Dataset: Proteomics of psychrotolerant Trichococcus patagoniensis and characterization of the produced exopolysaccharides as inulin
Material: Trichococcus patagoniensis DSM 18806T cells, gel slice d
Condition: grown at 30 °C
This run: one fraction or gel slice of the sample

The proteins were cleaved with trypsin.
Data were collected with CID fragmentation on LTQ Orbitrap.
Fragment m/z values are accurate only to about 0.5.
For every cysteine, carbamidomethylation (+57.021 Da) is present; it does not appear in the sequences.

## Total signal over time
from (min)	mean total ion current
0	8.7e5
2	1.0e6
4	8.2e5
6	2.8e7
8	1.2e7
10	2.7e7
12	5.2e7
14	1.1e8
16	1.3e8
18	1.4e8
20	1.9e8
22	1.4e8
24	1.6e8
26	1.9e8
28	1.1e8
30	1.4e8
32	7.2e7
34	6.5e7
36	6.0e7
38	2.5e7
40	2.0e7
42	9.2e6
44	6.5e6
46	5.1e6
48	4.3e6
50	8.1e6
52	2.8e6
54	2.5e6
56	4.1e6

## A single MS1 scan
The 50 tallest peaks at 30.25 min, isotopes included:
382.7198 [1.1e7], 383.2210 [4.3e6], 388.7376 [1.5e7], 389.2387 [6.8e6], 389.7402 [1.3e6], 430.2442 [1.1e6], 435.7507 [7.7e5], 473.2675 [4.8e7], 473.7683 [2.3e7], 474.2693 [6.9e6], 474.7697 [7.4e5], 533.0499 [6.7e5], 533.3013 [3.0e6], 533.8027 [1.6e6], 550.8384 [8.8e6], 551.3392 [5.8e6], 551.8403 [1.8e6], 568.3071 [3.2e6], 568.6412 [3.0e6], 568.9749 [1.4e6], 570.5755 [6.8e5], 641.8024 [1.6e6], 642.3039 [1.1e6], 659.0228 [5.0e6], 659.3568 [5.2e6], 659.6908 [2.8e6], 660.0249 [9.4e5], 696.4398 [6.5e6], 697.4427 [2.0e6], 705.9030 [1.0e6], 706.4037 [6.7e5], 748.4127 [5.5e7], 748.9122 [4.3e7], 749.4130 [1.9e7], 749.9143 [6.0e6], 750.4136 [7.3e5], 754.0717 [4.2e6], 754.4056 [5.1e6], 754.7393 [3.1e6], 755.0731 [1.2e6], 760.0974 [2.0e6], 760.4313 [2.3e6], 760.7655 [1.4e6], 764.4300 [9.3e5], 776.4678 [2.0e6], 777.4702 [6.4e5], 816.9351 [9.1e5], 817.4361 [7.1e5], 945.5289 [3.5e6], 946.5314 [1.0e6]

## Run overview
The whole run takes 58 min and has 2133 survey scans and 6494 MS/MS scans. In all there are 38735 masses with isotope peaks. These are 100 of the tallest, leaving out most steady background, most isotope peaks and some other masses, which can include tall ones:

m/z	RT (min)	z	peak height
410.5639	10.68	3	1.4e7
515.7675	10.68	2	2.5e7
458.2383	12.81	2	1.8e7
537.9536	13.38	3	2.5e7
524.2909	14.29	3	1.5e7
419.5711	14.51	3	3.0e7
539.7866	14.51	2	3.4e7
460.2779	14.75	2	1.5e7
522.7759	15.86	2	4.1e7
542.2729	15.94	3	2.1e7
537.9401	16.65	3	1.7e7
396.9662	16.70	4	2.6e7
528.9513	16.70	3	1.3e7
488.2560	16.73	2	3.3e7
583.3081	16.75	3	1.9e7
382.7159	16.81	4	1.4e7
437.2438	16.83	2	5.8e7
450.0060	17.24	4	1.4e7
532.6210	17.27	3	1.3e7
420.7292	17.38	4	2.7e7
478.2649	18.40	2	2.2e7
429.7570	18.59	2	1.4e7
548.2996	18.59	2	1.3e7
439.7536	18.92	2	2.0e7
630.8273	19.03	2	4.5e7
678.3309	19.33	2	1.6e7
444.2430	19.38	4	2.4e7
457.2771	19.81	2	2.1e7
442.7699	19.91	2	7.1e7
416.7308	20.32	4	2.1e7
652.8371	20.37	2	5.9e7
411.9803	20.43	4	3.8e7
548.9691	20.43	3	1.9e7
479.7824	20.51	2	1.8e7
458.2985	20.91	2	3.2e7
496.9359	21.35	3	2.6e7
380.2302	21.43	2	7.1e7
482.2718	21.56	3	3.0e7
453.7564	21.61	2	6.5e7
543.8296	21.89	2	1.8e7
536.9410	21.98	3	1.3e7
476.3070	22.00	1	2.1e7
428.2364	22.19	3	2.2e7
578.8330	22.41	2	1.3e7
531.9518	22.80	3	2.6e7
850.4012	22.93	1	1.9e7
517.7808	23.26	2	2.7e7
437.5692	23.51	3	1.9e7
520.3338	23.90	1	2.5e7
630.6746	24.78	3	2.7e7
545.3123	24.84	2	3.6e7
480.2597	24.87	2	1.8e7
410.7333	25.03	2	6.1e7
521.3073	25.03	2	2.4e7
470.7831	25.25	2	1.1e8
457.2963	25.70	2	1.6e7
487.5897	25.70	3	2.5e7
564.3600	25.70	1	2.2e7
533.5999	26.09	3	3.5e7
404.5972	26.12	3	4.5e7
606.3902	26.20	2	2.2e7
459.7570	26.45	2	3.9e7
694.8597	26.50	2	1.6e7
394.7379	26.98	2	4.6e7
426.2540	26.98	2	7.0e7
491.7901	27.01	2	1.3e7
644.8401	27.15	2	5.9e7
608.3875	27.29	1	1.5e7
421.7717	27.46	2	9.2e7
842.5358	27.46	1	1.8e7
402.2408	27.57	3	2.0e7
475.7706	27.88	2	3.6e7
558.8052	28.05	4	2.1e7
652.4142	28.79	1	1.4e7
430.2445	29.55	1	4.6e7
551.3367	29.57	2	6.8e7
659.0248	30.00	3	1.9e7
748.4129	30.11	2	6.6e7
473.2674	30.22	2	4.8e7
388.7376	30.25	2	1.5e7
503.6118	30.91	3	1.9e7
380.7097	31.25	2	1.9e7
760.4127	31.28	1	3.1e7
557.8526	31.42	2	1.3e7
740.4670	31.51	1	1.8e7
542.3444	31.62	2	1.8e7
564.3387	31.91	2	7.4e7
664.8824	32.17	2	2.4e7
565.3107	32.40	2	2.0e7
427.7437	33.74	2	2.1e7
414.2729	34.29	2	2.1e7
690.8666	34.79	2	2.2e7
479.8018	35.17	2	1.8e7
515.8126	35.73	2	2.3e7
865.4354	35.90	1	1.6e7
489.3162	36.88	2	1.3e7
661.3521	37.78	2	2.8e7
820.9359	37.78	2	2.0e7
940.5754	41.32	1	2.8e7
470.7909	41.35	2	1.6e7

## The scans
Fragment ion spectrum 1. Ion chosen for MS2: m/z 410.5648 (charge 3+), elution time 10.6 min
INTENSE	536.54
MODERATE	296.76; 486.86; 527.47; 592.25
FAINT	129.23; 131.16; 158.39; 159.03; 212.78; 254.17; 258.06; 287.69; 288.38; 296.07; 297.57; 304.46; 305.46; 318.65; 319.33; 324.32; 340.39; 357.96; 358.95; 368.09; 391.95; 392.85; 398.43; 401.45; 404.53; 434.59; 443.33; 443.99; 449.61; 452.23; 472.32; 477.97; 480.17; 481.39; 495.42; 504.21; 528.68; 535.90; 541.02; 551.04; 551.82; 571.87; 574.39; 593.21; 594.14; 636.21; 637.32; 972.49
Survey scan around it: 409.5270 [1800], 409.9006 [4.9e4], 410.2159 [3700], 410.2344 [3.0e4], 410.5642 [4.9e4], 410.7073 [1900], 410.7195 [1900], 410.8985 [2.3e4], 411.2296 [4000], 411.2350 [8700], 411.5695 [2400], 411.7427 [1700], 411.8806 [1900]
Peptide call: SAVSGGGRKPWK
How sure: near certain
From: Large ribosomal subunit protein uL4 (rplD, A0A2T5IP90)
Ions assigned: 536.54 = y10(2+), 486.86 = y9(2+), 527.47 = y10-H2O(2+), 131.16 = a2, 477.97 = y9-H2O(2+), 443.33 = y8(2+), 571.87 = y11(2+)

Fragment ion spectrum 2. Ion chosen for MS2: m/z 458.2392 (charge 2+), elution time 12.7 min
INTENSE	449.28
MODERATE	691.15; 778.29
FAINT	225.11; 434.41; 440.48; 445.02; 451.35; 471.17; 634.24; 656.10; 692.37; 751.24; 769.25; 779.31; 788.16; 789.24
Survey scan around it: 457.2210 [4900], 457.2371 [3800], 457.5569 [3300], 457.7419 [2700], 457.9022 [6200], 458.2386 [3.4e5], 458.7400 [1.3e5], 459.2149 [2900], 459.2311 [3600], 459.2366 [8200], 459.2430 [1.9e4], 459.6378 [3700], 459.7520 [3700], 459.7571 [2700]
Peptide call: HSGYPGGLK
How sure: near certain
From: Large ribosomal subunit protein uL13 (rplM, A0A2T5IHD5)
Ions assigned: 449.28 = precursor-H2O(2+), 778.29 = y8, 691.15 = y7, 225.11 = b2, 769.25 = b8, 751.24 = b8-H2O, 471.17 = y5, 445.02 = b4, 779.31 = y8 13C, 656.10 = b7

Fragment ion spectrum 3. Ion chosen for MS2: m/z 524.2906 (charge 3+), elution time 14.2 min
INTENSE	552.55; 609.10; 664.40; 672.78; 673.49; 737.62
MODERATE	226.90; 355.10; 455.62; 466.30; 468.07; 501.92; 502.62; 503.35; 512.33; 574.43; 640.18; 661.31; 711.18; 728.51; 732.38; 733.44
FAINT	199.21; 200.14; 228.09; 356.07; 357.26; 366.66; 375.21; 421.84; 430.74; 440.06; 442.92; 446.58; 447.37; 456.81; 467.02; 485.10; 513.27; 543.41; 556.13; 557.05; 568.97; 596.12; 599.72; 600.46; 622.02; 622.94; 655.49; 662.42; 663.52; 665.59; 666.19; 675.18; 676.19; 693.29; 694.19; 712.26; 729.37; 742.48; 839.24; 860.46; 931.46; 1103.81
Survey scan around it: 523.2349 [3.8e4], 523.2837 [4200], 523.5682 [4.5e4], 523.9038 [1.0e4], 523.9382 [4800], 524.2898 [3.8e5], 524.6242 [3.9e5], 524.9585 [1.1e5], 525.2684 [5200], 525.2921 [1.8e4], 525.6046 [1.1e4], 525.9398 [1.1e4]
Peptide call: PEQITAAKASAQTVR
How sure: near certain
From: Large ribosomal subunit protein uL22 (rplV, A0A2T5IP96)
Ions assigned: 672.78 = y13(2+), 609.10 = y12(2+), 737.62 = y14(2+), 552.55 = y11(2+), 732.38 = y7, 661.31 = y6, 355.10 = b3, 501.92 = y10(2+), 226.90 = b2, 711.18 = b7, 468.07 = b4, 728.51 = y14-H2O(2+), 640.18 = b6, 574.43 = y5, 503.35 = y4, 466.30 = y9(2+), 455.62 = b9(2+), 733.44 = y7 13C, 543.41 = y11-H2O(2+), 430.74 = y8(2+), 199.21 = a2, 693.29 = b7-H2O, 712.26 = b7 13C, 662.42 = y6 13C, 375.21 = y3, 357.26 = y3-H2O, 860.46 = y8, 356.07 = b3 13C, 931.46 = y9, 366.66 = y7(2+)

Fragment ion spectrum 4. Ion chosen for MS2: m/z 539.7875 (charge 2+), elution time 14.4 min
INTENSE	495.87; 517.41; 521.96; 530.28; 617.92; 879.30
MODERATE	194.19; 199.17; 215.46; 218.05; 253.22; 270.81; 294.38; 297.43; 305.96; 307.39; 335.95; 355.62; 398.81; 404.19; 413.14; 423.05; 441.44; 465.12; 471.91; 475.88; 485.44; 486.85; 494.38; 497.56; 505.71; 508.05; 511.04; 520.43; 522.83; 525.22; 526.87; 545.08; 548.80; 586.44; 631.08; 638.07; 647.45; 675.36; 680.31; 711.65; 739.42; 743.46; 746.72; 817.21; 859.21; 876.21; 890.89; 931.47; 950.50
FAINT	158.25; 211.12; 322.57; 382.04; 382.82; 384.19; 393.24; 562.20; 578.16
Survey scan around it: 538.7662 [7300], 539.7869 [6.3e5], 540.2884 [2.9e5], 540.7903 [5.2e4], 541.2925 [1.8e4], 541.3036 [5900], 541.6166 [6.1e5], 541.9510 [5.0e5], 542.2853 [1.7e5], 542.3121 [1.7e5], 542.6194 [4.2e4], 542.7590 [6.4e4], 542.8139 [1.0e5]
Peptide call: AQAQYIATGR
How sure: near certain
From: Small ribosomal subunit protein uS9 (rpsI, A0A2T5IHG6)
Ions assigned: 530.28 = precursor-H2O(2+), 879.30 = y8, 517.41 = y5, 675.36 = b6, 680.31 = y6, 404.19 = y4, 253.22 = b3-H2O, 562.20 = b5, 382.04 = b4-NH3, 158.25 = y1-NH3

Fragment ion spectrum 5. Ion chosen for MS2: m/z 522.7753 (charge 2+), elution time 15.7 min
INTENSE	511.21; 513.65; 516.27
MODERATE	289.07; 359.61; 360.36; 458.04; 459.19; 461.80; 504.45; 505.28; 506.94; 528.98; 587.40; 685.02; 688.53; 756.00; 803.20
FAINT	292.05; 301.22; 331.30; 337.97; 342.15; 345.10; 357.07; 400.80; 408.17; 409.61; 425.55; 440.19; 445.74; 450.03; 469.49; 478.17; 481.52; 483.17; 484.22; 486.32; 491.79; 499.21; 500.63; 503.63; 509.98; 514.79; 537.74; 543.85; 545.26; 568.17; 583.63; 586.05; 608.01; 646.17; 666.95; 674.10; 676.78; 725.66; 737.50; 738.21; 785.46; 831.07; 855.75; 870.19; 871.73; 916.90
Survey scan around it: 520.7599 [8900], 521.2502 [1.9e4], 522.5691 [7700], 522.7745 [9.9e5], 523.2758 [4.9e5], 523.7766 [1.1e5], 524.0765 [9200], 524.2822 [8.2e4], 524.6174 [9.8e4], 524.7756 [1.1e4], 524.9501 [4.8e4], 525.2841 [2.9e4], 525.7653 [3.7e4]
Peptide call: GALDTAGVANR
How sure: near certain
From: Small ribosomal subunit protein uS12 (rpsL, A0A2T5IPA5)
Ions assigned: 513.65 = precursor-H2O(2+), 516.27 = y5, 511.21 = b6-H2O, 360.36 = y3, 458.04 = b5, 685.02 = b8, 587.40 = y6, 528.98 = b6, 289.07 = y2, 803.20 = y8, 870.19 = b10, 738.21 = b9-H2O, 568.17 = b7-H2O, 586.05 = b7, 499.21 = y5-NH3, 357.07 = b4, 440.19 = b5-H2O, 342.15 = y3-H2O

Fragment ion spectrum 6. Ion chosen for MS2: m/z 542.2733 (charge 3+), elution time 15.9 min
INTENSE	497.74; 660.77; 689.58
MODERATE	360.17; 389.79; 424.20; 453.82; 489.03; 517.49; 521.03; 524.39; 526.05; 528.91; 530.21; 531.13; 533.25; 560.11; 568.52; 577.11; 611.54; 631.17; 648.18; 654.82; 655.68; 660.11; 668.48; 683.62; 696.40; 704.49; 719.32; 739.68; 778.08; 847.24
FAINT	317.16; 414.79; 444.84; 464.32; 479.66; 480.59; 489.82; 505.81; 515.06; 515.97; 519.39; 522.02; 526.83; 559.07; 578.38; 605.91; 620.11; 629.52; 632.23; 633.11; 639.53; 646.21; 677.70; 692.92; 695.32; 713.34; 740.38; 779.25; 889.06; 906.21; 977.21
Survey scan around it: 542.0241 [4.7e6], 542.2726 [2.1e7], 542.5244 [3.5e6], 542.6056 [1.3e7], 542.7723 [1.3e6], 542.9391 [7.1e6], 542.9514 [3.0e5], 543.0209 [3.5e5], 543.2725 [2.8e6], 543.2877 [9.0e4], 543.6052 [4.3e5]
Peptide call: KSTPYAAQM(ox)AAEAAAK
How sure: near certain
From: Small ribosomal subunit protein uS11 (rpsK, A0A2T5IP70)
Ions assigned: 497.74 = b9(2+), 778.08 = y8, 489.03 = y5 or y10(2+), 453.82 = y9(2+), 524.39 = y11(2+) or b10-H2O(2+), 648.18 = b6, 631.17 = y7, 560.11 = y6, 719.32 = b7, 654.82 = y13(2+), 533.25 = b10(2+), 360.17 = y4 or b7(2+), 704.49 = b14(2+), 389.79 = y8(2+), 847.24 = b8, 568.52 = b11(2+), 739.68 = b15(2+) or y15-H2O(2+), 577.11 = b5, 424.20 = b8(2+), 779.25 = y8 13C, 632.23 = y7 13C, 906.21 = y9, 317.16 = b3, 559.07 = b5-H2O

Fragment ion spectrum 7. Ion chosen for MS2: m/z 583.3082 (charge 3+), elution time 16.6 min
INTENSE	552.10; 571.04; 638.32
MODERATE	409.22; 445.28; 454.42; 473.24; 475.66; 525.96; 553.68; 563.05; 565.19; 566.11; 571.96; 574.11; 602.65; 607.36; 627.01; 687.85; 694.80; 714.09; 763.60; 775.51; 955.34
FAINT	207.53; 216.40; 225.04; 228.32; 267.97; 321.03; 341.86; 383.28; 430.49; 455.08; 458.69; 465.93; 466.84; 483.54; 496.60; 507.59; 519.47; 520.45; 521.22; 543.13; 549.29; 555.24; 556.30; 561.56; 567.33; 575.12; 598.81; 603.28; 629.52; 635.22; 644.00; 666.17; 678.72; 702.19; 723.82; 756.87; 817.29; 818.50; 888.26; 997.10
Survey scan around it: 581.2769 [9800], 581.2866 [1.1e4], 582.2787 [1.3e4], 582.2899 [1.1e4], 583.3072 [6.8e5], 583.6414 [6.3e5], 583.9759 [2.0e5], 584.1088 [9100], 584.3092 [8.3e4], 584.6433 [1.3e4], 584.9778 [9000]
Peptide call: ETEIATGTKTEAAAAVGK
How sure: near certain
From: Large ribosomal subunit protein uL18 (rplR, A0A2T5IP88)
Ions assigned: 638.32 = y14(2+), 552.10 = y12(2+), 602.65 = y13(2+), 473.24 = b4 or y10(2+), 694.80 = y15(2+), 445.28 = y5, 409.22 = y9(2+), 687.85 = b14(2+), 702.19 = b7, 723.82 = b15(2+), 817.29 = y9

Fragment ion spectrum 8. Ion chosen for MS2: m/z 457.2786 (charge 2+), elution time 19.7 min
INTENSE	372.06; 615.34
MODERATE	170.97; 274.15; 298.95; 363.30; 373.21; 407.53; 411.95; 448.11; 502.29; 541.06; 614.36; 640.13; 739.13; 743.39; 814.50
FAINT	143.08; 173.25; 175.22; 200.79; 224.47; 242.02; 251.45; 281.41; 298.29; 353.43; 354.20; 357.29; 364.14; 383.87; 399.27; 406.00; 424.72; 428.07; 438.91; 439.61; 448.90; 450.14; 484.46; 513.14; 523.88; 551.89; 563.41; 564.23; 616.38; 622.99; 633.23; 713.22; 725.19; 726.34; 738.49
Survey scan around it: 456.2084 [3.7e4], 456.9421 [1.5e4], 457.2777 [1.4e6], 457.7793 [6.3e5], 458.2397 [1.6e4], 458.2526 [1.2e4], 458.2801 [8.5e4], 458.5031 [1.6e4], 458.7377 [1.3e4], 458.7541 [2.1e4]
Peptide call: VAQIEVVR
How sure: near certain
From: Large ribosomal subunit protein bL19 (rplS, A0A2T5IAE0)
Ions assigned: 372.06 = y6(2+), 615.34 = y5, 743.39 = y6, 502.29 = y4, 363.30 = y6-H2O(2+), 298.95 = b3, 274.15 = y2, 640.13 = b6, 170.97 = b2, 448.11 = precursor-H2O(2+), 541.06 = b5, 814.50 = y7, 175.22 = y1, 143.08 = a2, 726.34 = y6-NH3, 616.38 = y5 13C

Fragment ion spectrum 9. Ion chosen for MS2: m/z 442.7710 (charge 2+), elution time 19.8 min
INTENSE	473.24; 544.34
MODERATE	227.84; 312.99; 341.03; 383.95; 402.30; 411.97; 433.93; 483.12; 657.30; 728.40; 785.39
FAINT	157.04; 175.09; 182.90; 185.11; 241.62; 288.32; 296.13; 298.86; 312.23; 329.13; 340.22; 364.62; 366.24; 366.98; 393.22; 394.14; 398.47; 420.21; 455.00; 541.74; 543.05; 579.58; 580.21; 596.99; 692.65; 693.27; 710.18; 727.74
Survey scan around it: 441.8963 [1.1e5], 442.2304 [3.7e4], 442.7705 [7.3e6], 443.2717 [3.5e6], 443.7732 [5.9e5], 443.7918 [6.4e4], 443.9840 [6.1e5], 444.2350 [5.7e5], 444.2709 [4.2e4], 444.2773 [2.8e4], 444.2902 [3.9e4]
Peptide call: VGALAANIR
How sure: near certain
From: Large ribosomal subunit protein uL6 (rplF, A0A2T5IP81)
Ions assigned: 544.34 = y5, 473.24 = y4, 411.97 = b5, 657.30 = y6, 341.03 = b4, 227.84 = b3, 402.30 = y3, 483.12 = b6, 728.40 = y7, 785.39 = y8, 433.93 = precursor-H2O(2+), 364.62 = y7(2+), 288.32 = y2, 175.09 = y1, 693.27 = b8-NH3, 580.21 = b7-NH3, 329.13 = y6(2+), 394.14 = b5-H2O

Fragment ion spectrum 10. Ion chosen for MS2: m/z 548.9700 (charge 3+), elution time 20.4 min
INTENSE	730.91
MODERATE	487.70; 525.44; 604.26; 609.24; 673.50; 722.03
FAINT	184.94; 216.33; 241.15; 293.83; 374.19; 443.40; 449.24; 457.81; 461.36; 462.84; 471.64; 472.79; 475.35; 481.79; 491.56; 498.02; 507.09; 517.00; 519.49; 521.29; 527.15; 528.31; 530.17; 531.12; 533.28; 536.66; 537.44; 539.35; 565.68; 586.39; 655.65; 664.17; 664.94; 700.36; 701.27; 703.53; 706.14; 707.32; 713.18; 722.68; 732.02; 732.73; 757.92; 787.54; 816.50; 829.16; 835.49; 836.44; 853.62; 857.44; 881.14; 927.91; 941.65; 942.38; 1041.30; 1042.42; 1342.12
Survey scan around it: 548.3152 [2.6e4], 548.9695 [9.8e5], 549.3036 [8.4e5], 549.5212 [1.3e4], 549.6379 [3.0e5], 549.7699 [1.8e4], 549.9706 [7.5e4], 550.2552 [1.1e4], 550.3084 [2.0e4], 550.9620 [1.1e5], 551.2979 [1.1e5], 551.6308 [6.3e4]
Peptide call: ALDQSADKIVETAKR
How sure: near certain
From: Small ribosomal subunit protein uS10 (rpsJ, A0A2T5IPA1)
Ions assigned: 730.91 = y13(2+), 609.24 = y11(2+), 673.50 = y12(2+), 487.70 = y13(3+), 722.03 = y13-H2O(2+), 525.44 = y14(3+), 604.26 = y5, 475.35 = y4, 829.16 = b8, 703.53 = y6, 565.68 = y10(2+), 942.38 = b9, 787.54 = y14(2+), 701.27 = b7, 530.17 = y9(2+), 472.79 = y8(2+), 184.94 = b2, 462.84 = b9-H2O(2+), 374.19 = y3, 816.50 = y7

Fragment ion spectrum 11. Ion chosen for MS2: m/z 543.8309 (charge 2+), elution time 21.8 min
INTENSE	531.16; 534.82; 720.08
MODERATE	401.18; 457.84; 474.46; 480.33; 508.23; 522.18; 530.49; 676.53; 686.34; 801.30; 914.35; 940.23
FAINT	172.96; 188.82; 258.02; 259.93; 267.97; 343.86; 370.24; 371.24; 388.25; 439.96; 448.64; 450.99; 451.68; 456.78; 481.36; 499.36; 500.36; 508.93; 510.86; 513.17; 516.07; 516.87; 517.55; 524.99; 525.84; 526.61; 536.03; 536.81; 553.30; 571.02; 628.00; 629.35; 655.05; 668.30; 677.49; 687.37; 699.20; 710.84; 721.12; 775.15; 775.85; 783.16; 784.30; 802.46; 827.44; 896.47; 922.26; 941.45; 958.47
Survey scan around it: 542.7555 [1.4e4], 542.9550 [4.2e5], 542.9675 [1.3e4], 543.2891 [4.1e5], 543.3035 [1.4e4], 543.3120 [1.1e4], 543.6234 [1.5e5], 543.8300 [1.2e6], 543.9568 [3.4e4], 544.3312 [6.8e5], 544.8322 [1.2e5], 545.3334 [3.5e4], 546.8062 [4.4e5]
Peptide call: ATIDGLKQLK
How sure: near certain
From: Small ribosomal subunit protein uS5 (rpsE, A0A2T5IP79)
Ions assigned: 534.82 = precursor-H2O(2+), 457.84 = y8(2+) or b5, 801.30 = y7, 686.34 = y6, 940.23 = b9, 401.18 = b4 or y7(2+), 914.35 = y8, 508.23 = y9(2+), 516.07 = y4, 827.44 = b8, 388.25 = y3, 629.35 = y5, 687.37 = y6 13C, 802.46 = y7 13C, 258.02 = a3, 896.47 = y8-H2O, 172.96 = b2, 571.02 = b6, 267.97 = b3-H2O, 699.20 = b7, 259.93 = y2, 439.96 = b5-H2O, 516.87 = y4 13C

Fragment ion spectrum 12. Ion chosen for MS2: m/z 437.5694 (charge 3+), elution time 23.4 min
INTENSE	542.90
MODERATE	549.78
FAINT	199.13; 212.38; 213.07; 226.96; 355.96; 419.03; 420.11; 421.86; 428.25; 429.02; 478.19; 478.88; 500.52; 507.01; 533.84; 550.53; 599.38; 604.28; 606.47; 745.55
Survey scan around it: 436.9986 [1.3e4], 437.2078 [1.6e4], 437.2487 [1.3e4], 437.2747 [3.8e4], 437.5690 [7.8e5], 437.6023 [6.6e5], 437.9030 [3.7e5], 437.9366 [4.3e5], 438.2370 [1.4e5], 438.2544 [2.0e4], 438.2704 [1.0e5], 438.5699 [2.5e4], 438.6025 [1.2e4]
Peptide call: LIEIGSYRGM(ox)R
How sure: very likely
From: Small ribosomal subunit protein uS13 (rpsM, A0A2T5IP93)
Ions assigned: 542.90 = y9(2+), 478.19 = y8(2+), 421.86 = y7(2+), 599.38 = y10(2+), 199.13 = a2, 533.84 = y9-H2O(2+)

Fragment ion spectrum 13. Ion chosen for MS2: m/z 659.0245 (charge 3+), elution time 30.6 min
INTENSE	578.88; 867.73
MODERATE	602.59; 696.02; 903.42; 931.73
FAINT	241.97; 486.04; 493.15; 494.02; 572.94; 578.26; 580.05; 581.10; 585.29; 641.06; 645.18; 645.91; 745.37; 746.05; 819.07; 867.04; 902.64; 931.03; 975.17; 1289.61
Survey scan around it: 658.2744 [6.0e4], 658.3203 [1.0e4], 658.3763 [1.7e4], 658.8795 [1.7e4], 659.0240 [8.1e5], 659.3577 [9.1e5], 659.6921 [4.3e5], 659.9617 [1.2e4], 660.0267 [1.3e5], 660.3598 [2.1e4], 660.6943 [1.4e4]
Peptide call: IGAPFVTGASVEGTVEKQGK
How sure: very likely
From: Large ribosomal subunit protein bL21 (rplU, A0A2T5IR67)
Ions assigned: 578.88 = y17(3+), 867.73 = y17(2+), 931.73 = y19(2+), 602.59 = y18(3+), 903.42 = y18(2+), 696.02 = y14(2+), 819.07 = y16(2+), 745.37 = y15(2+), 645.18 = y13(2+), 585.29 = b6, 241.97 = b3, 1289.61 = y13

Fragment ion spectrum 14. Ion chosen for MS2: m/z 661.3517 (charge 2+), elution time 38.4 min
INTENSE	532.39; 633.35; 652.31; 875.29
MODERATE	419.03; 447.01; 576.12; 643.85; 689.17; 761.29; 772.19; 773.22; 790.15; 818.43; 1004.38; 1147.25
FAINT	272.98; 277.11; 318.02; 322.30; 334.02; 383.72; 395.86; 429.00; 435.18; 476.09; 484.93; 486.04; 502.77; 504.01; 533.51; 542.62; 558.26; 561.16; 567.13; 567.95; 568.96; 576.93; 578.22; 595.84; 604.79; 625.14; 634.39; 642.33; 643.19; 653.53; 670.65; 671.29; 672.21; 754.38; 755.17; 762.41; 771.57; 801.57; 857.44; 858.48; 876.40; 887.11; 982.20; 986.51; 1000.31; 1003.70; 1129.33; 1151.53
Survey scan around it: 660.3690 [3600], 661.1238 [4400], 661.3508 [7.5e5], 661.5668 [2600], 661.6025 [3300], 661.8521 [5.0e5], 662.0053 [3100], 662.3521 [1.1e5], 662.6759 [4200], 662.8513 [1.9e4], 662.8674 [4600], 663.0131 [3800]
Peptide call: LGFEGGQTPLFR
How sure: near certain
From: Large ribosomal subunit protein uL15 (rplO, A0A2T5IP64)
Ions assigned: 875.29 = y8, 652.31 = precursor-H2O(2+), 532.39 = y4, 633.35 = y5, 1004.38 = y9, 818.43 = y7, 576.12 = y10(2+), 790.15 = b8, 772.19 = b8-H2O, 447.01 = b4, 1147.25 = b11, 689.17 = b7, 761.29 = y6, 419.03 = a4, 504.01 = b5, 604.79 = y11(2+), 567.13 = y10-H2O(2+), 876.40 = y8 13C, 1129.33 = b11-H2O, 1000.31 = b10, 671.29 = b7-H2O, 561.16 = b6, 486.04 = b5-H2O, 857.44 = y8-H2O, 982.20 = b10-H2O, 318.02 = b3, 476.09 = a5, 435.18 = y3, 634.39 = y5 13C, 1151.53 = y10, 533.51 = y4 13C, 762.41 = y6 13C

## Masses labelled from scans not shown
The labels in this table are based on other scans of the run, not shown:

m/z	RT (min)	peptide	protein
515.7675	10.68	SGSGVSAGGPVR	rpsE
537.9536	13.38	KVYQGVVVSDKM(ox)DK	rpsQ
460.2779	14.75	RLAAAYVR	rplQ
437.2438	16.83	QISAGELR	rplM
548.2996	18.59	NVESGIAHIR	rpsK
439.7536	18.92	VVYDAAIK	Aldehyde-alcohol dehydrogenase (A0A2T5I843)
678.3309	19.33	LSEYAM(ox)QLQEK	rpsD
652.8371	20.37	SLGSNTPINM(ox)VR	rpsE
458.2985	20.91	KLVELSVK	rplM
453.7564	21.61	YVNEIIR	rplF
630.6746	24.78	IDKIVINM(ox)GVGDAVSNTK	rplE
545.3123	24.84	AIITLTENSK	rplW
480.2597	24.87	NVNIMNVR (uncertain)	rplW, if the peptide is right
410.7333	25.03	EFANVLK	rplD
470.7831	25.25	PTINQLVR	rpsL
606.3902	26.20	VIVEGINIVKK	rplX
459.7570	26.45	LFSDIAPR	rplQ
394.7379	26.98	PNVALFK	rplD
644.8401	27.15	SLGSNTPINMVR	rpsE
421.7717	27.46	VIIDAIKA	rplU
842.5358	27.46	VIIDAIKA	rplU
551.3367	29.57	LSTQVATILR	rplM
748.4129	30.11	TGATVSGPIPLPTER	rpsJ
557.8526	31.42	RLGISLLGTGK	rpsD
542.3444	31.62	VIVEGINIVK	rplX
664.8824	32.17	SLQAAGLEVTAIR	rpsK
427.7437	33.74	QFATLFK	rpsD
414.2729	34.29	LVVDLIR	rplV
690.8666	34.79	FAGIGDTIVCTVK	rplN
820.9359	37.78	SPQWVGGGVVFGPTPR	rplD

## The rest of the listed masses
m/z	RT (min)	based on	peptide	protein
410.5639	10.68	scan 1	SAVSGGGRKPWK	rplD
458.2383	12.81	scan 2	HSGYPGGLK	rplM
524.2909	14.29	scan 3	PEQITAAKASAQTVR	rplV
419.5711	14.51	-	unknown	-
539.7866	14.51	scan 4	AQAQYIATGR	rpsI
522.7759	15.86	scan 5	GALDTAGVANR	rpsL
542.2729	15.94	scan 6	KSTPYAAQM(ox)AAEAAAK	rpsK
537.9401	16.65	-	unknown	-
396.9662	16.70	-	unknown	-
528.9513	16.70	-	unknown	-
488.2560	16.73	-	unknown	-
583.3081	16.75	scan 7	ETEIATGTKTEAAAAVGK	rplR
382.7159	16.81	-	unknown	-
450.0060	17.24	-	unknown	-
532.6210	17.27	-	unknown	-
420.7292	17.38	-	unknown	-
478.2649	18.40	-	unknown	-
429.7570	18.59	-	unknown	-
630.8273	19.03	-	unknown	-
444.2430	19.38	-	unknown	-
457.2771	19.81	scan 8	VAQIEVVR	rplS
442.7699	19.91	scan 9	VGALAANIR	rplF
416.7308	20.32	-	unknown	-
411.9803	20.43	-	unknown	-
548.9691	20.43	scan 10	ALDQSADKIVETAKR	rpsJ
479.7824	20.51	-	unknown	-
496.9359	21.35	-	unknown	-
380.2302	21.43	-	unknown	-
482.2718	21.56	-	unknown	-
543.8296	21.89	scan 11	ATIDGLKQLK	rpsE
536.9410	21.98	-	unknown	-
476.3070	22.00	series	probably a PEG-type polymer or detergent, in a series with steps of C2H4O	-
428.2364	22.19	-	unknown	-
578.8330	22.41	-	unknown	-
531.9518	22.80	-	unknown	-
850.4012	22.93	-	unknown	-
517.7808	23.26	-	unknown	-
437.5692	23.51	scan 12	LIEIGSYRGM(ox)R	rpsM
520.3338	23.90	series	probably a PEG-type polymer or detergent, in a series with steps of C2H4O	-
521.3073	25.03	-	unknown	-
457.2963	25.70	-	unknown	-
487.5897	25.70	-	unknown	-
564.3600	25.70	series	probably a PEG-type polymer or detergent, in a series with steps of C2H4O	-
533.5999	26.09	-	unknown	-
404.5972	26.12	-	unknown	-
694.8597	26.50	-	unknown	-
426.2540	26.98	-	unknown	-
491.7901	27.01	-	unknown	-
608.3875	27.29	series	probably a PEG-type polymer or detergent, in a series with steps of C2H4O	-
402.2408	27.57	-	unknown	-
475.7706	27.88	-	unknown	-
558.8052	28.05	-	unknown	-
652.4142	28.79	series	probably a PEG-type polymer or detergent, in a series with steps of C2H4O	-
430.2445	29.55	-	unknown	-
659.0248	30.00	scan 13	IGAPFVTGASVEGTVEKQGK	rplU
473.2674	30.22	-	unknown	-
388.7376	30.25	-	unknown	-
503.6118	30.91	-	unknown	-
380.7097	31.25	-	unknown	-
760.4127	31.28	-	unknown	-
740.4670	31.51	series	probably a PEG-type polymer or detergent, in a series with steps of C2H4O	-
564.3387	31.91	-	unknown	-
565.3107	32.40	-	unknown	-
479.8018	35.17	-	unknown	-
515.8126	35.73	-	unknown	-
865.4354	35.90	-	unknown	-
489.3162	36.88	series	probably a PEG-type polymer or detergent, in a series with steps of C2H4O	-
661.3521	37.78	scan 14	LGFEGGQTPLFR	rplO
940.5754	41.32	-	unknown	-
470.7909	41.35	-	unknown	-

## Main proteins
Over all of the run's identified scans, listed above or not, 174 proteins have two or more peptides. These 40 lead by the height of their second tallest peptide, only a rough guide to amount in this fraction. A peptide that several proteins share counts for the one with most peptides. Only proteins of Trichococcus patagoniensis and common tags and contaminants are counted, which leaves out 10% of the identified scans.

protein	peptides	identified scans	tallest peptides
Large ribosomal subunit protein uL6 (rplF, A0A2T5IP81)	18	24	7.1e7 6.5e7 8.4e6
Large ribosomal subunit protein uL13 (rplM, A0A2T5IHD5)	15	18	6.8e7 5.8e7 3.2e7
Large ribosomal subunit protein uL4 (rplD, A0A2T5IP90)	17	27	6.1e7 4.6e7 2.0e7
Small ribosomal subunit protein uS12 (rpsL, A0A2T5IPA5)	7	10	1.1e8 4.1e7 9.3e6
Small ribosomal subunit protein uS5 (rpsE, A0A2T5IP79)	19	34	5.9e7 2.5e7 1.8e7
Small ribosomal subunit protein uS17 (rpsQ, A0A2T5IP95)	12	29	5.6e7 2.5e7 9.8e6
Small ribosomal subunit protein uS11 (rpsK, A0A2T5IP70)	16	26	2.4e7 2.1e7 1.3e7
Small ribosomal subunit protein uS10 (rpsJ, A0A2T5IPA1)	15	20	6.6e7 1.9e7 9.4e6
Large ribosomal subunit protein bL21 (rplU, A0A2T5IR67)	8	12	9.2e7 1.9e7 1.3e7
Large ribosomal subunit protein uL24 (rplX, A0A2T5IP82)	9	12	2.2e7 1.8e7 5.5e6
Large ribosomal subunit protein uL23 (rplW, A0A2T5IPA0)	9	12	3.6e7 1.8e7 9.6e6
Small ribosomal subunit protein uS4 (rpsD, A0A2T5IR70)	29	57	2.1e7 1.6e7 1.3e7
Large ribosomal subunit protein bL17 (rplQ, A0A2T5IP66)	15	24	3.9e7 1.5e7 1.2e7
Large ribosomal subunit protein uL22 (rplV, A0A2T5IP96)	12	19	2.1e7 1.5e7 6.0e6
Large ribosomal subunit protein bL19 (rplS, A0A2T5IAE0)	12	25	2.1e7 1.2e7 6.1e6
Small ribosomal subunit protein uS13 (rpsM, A0A2T5IP93)	12	17	1.9e7 1.2e7 1.1e7
Aldehyde-alcohol dehydrogenase (C8U37_1337, A0A2T5I843)	43	82	2.0e7 1.0e7 5.4e6
Large ribosomal subunit protein uL15 (rplO, A0A2T5IP64)	15	24	2.8e7 9.8e6 3.5e6
Glutamate synthase (NADH) large subunit (C8U37_10539, A0A2T5IMV9)	53	78	9.7e6 9.3e6 7.2e6
DNA-directed RNA polymerase subunit beta' (rpoC, A0A2T5IJC0)	56	77	1.2e7 9.3e6 8.3e6
Single-stranded DNA-binding protein (C8U37_11359, A0A2T5IIM9)	13	19	1.0e7 8.6e6 6.0e6
Translation initiation factor IF-3 (infC, A0A2T5IQY1)	10	18	1.1e7 8.5e6 5.5e6
Large ribosomal subunit protein uL18 (rplR, A0A2T5IP88)	13	21	1.9e7 7.8e6 5.1e6
Large ribosomal subunit protein uL11 (rplK, A0A2T5IJA7)	20	44	1.2e7 7.4e6 5.2e6
Large ribosomal subunit protein uL14 (rplN, A0A2T5IP84)	19	31	2.2e7 7.4e6 7.1e6
DNA-directed RNA polymerase subunit beta (rpoB, A0A2T5IJE2)	54	68	8.4e6 6.8e6 3.6e6
Large ribosomal subunit protein bL27 (rpmA, A0A2T5IR69)	7	7	8.0e6 6.8e6 1.2e6
Large ribosomal subunit protein bL35 (rpmI, A0A2T5IR04)	6	16	1.1e7 6.3e6 2.2e6
Formate acetyltransferase (C8U37_10827, A0A2T5IKY9)	23	27	1.1e7 5.8e6 4.2e6
Small ribosomal subunit protein bS16 (rpsP, A0A2T5IAE5)	6	11	1.2e7 5.8e6 4.6e6
Small ribosomal subunit protein uS7 (rpsG, A0A2T5IPA7)	9	18	6.7e6 5.6e6 5.6e6
Pyruvate carboxylase (C8U37_10548, A0A2T5IMW3)	39	66	6.8e6 5.5e6 5.0e6
Small ribosomal subunit protein uS9 (rpsI, A0A2T5IHG6)	5	7	3.4e7 4.7e6 4.4e6
V/A-type H+-transporting ATPase subunit K (C8U37_101250, A0A2T5IRF5)	3	3	9.7e6 4.7e6 2.8e5
Carbamoyl-phosphate synthase large subunit (C8U37_11389, A0A2T5IIM5)	10	12	7.9e6 4.6e6 1.9e6
Small ribosomal subunit protein uS19 (rpsS, A0A2T5IP91)	7	11	1.3e7 4.3e6 3.1e6
Keratin, type II cytoskeletal 1 (KRT1, P04264, Homo sapiens), a common contaminant	13	18	4.3e6 4.2e6 2.9e6
Small ribosomal subunit protein bS18 (rpsR, A0A2T5III7)	4	8	5.0e6 4.0e6 1.9e6
Large ribosomal subunit protein uL5 (rplE, A0A2T5IP92)	15	24	2.7e7 3.6e6 1.7e6
Large ribosomal subunit protein uL16 (rplP, A0A2T5IP78)	10	19	2.2e7 3.5e6 1.6e6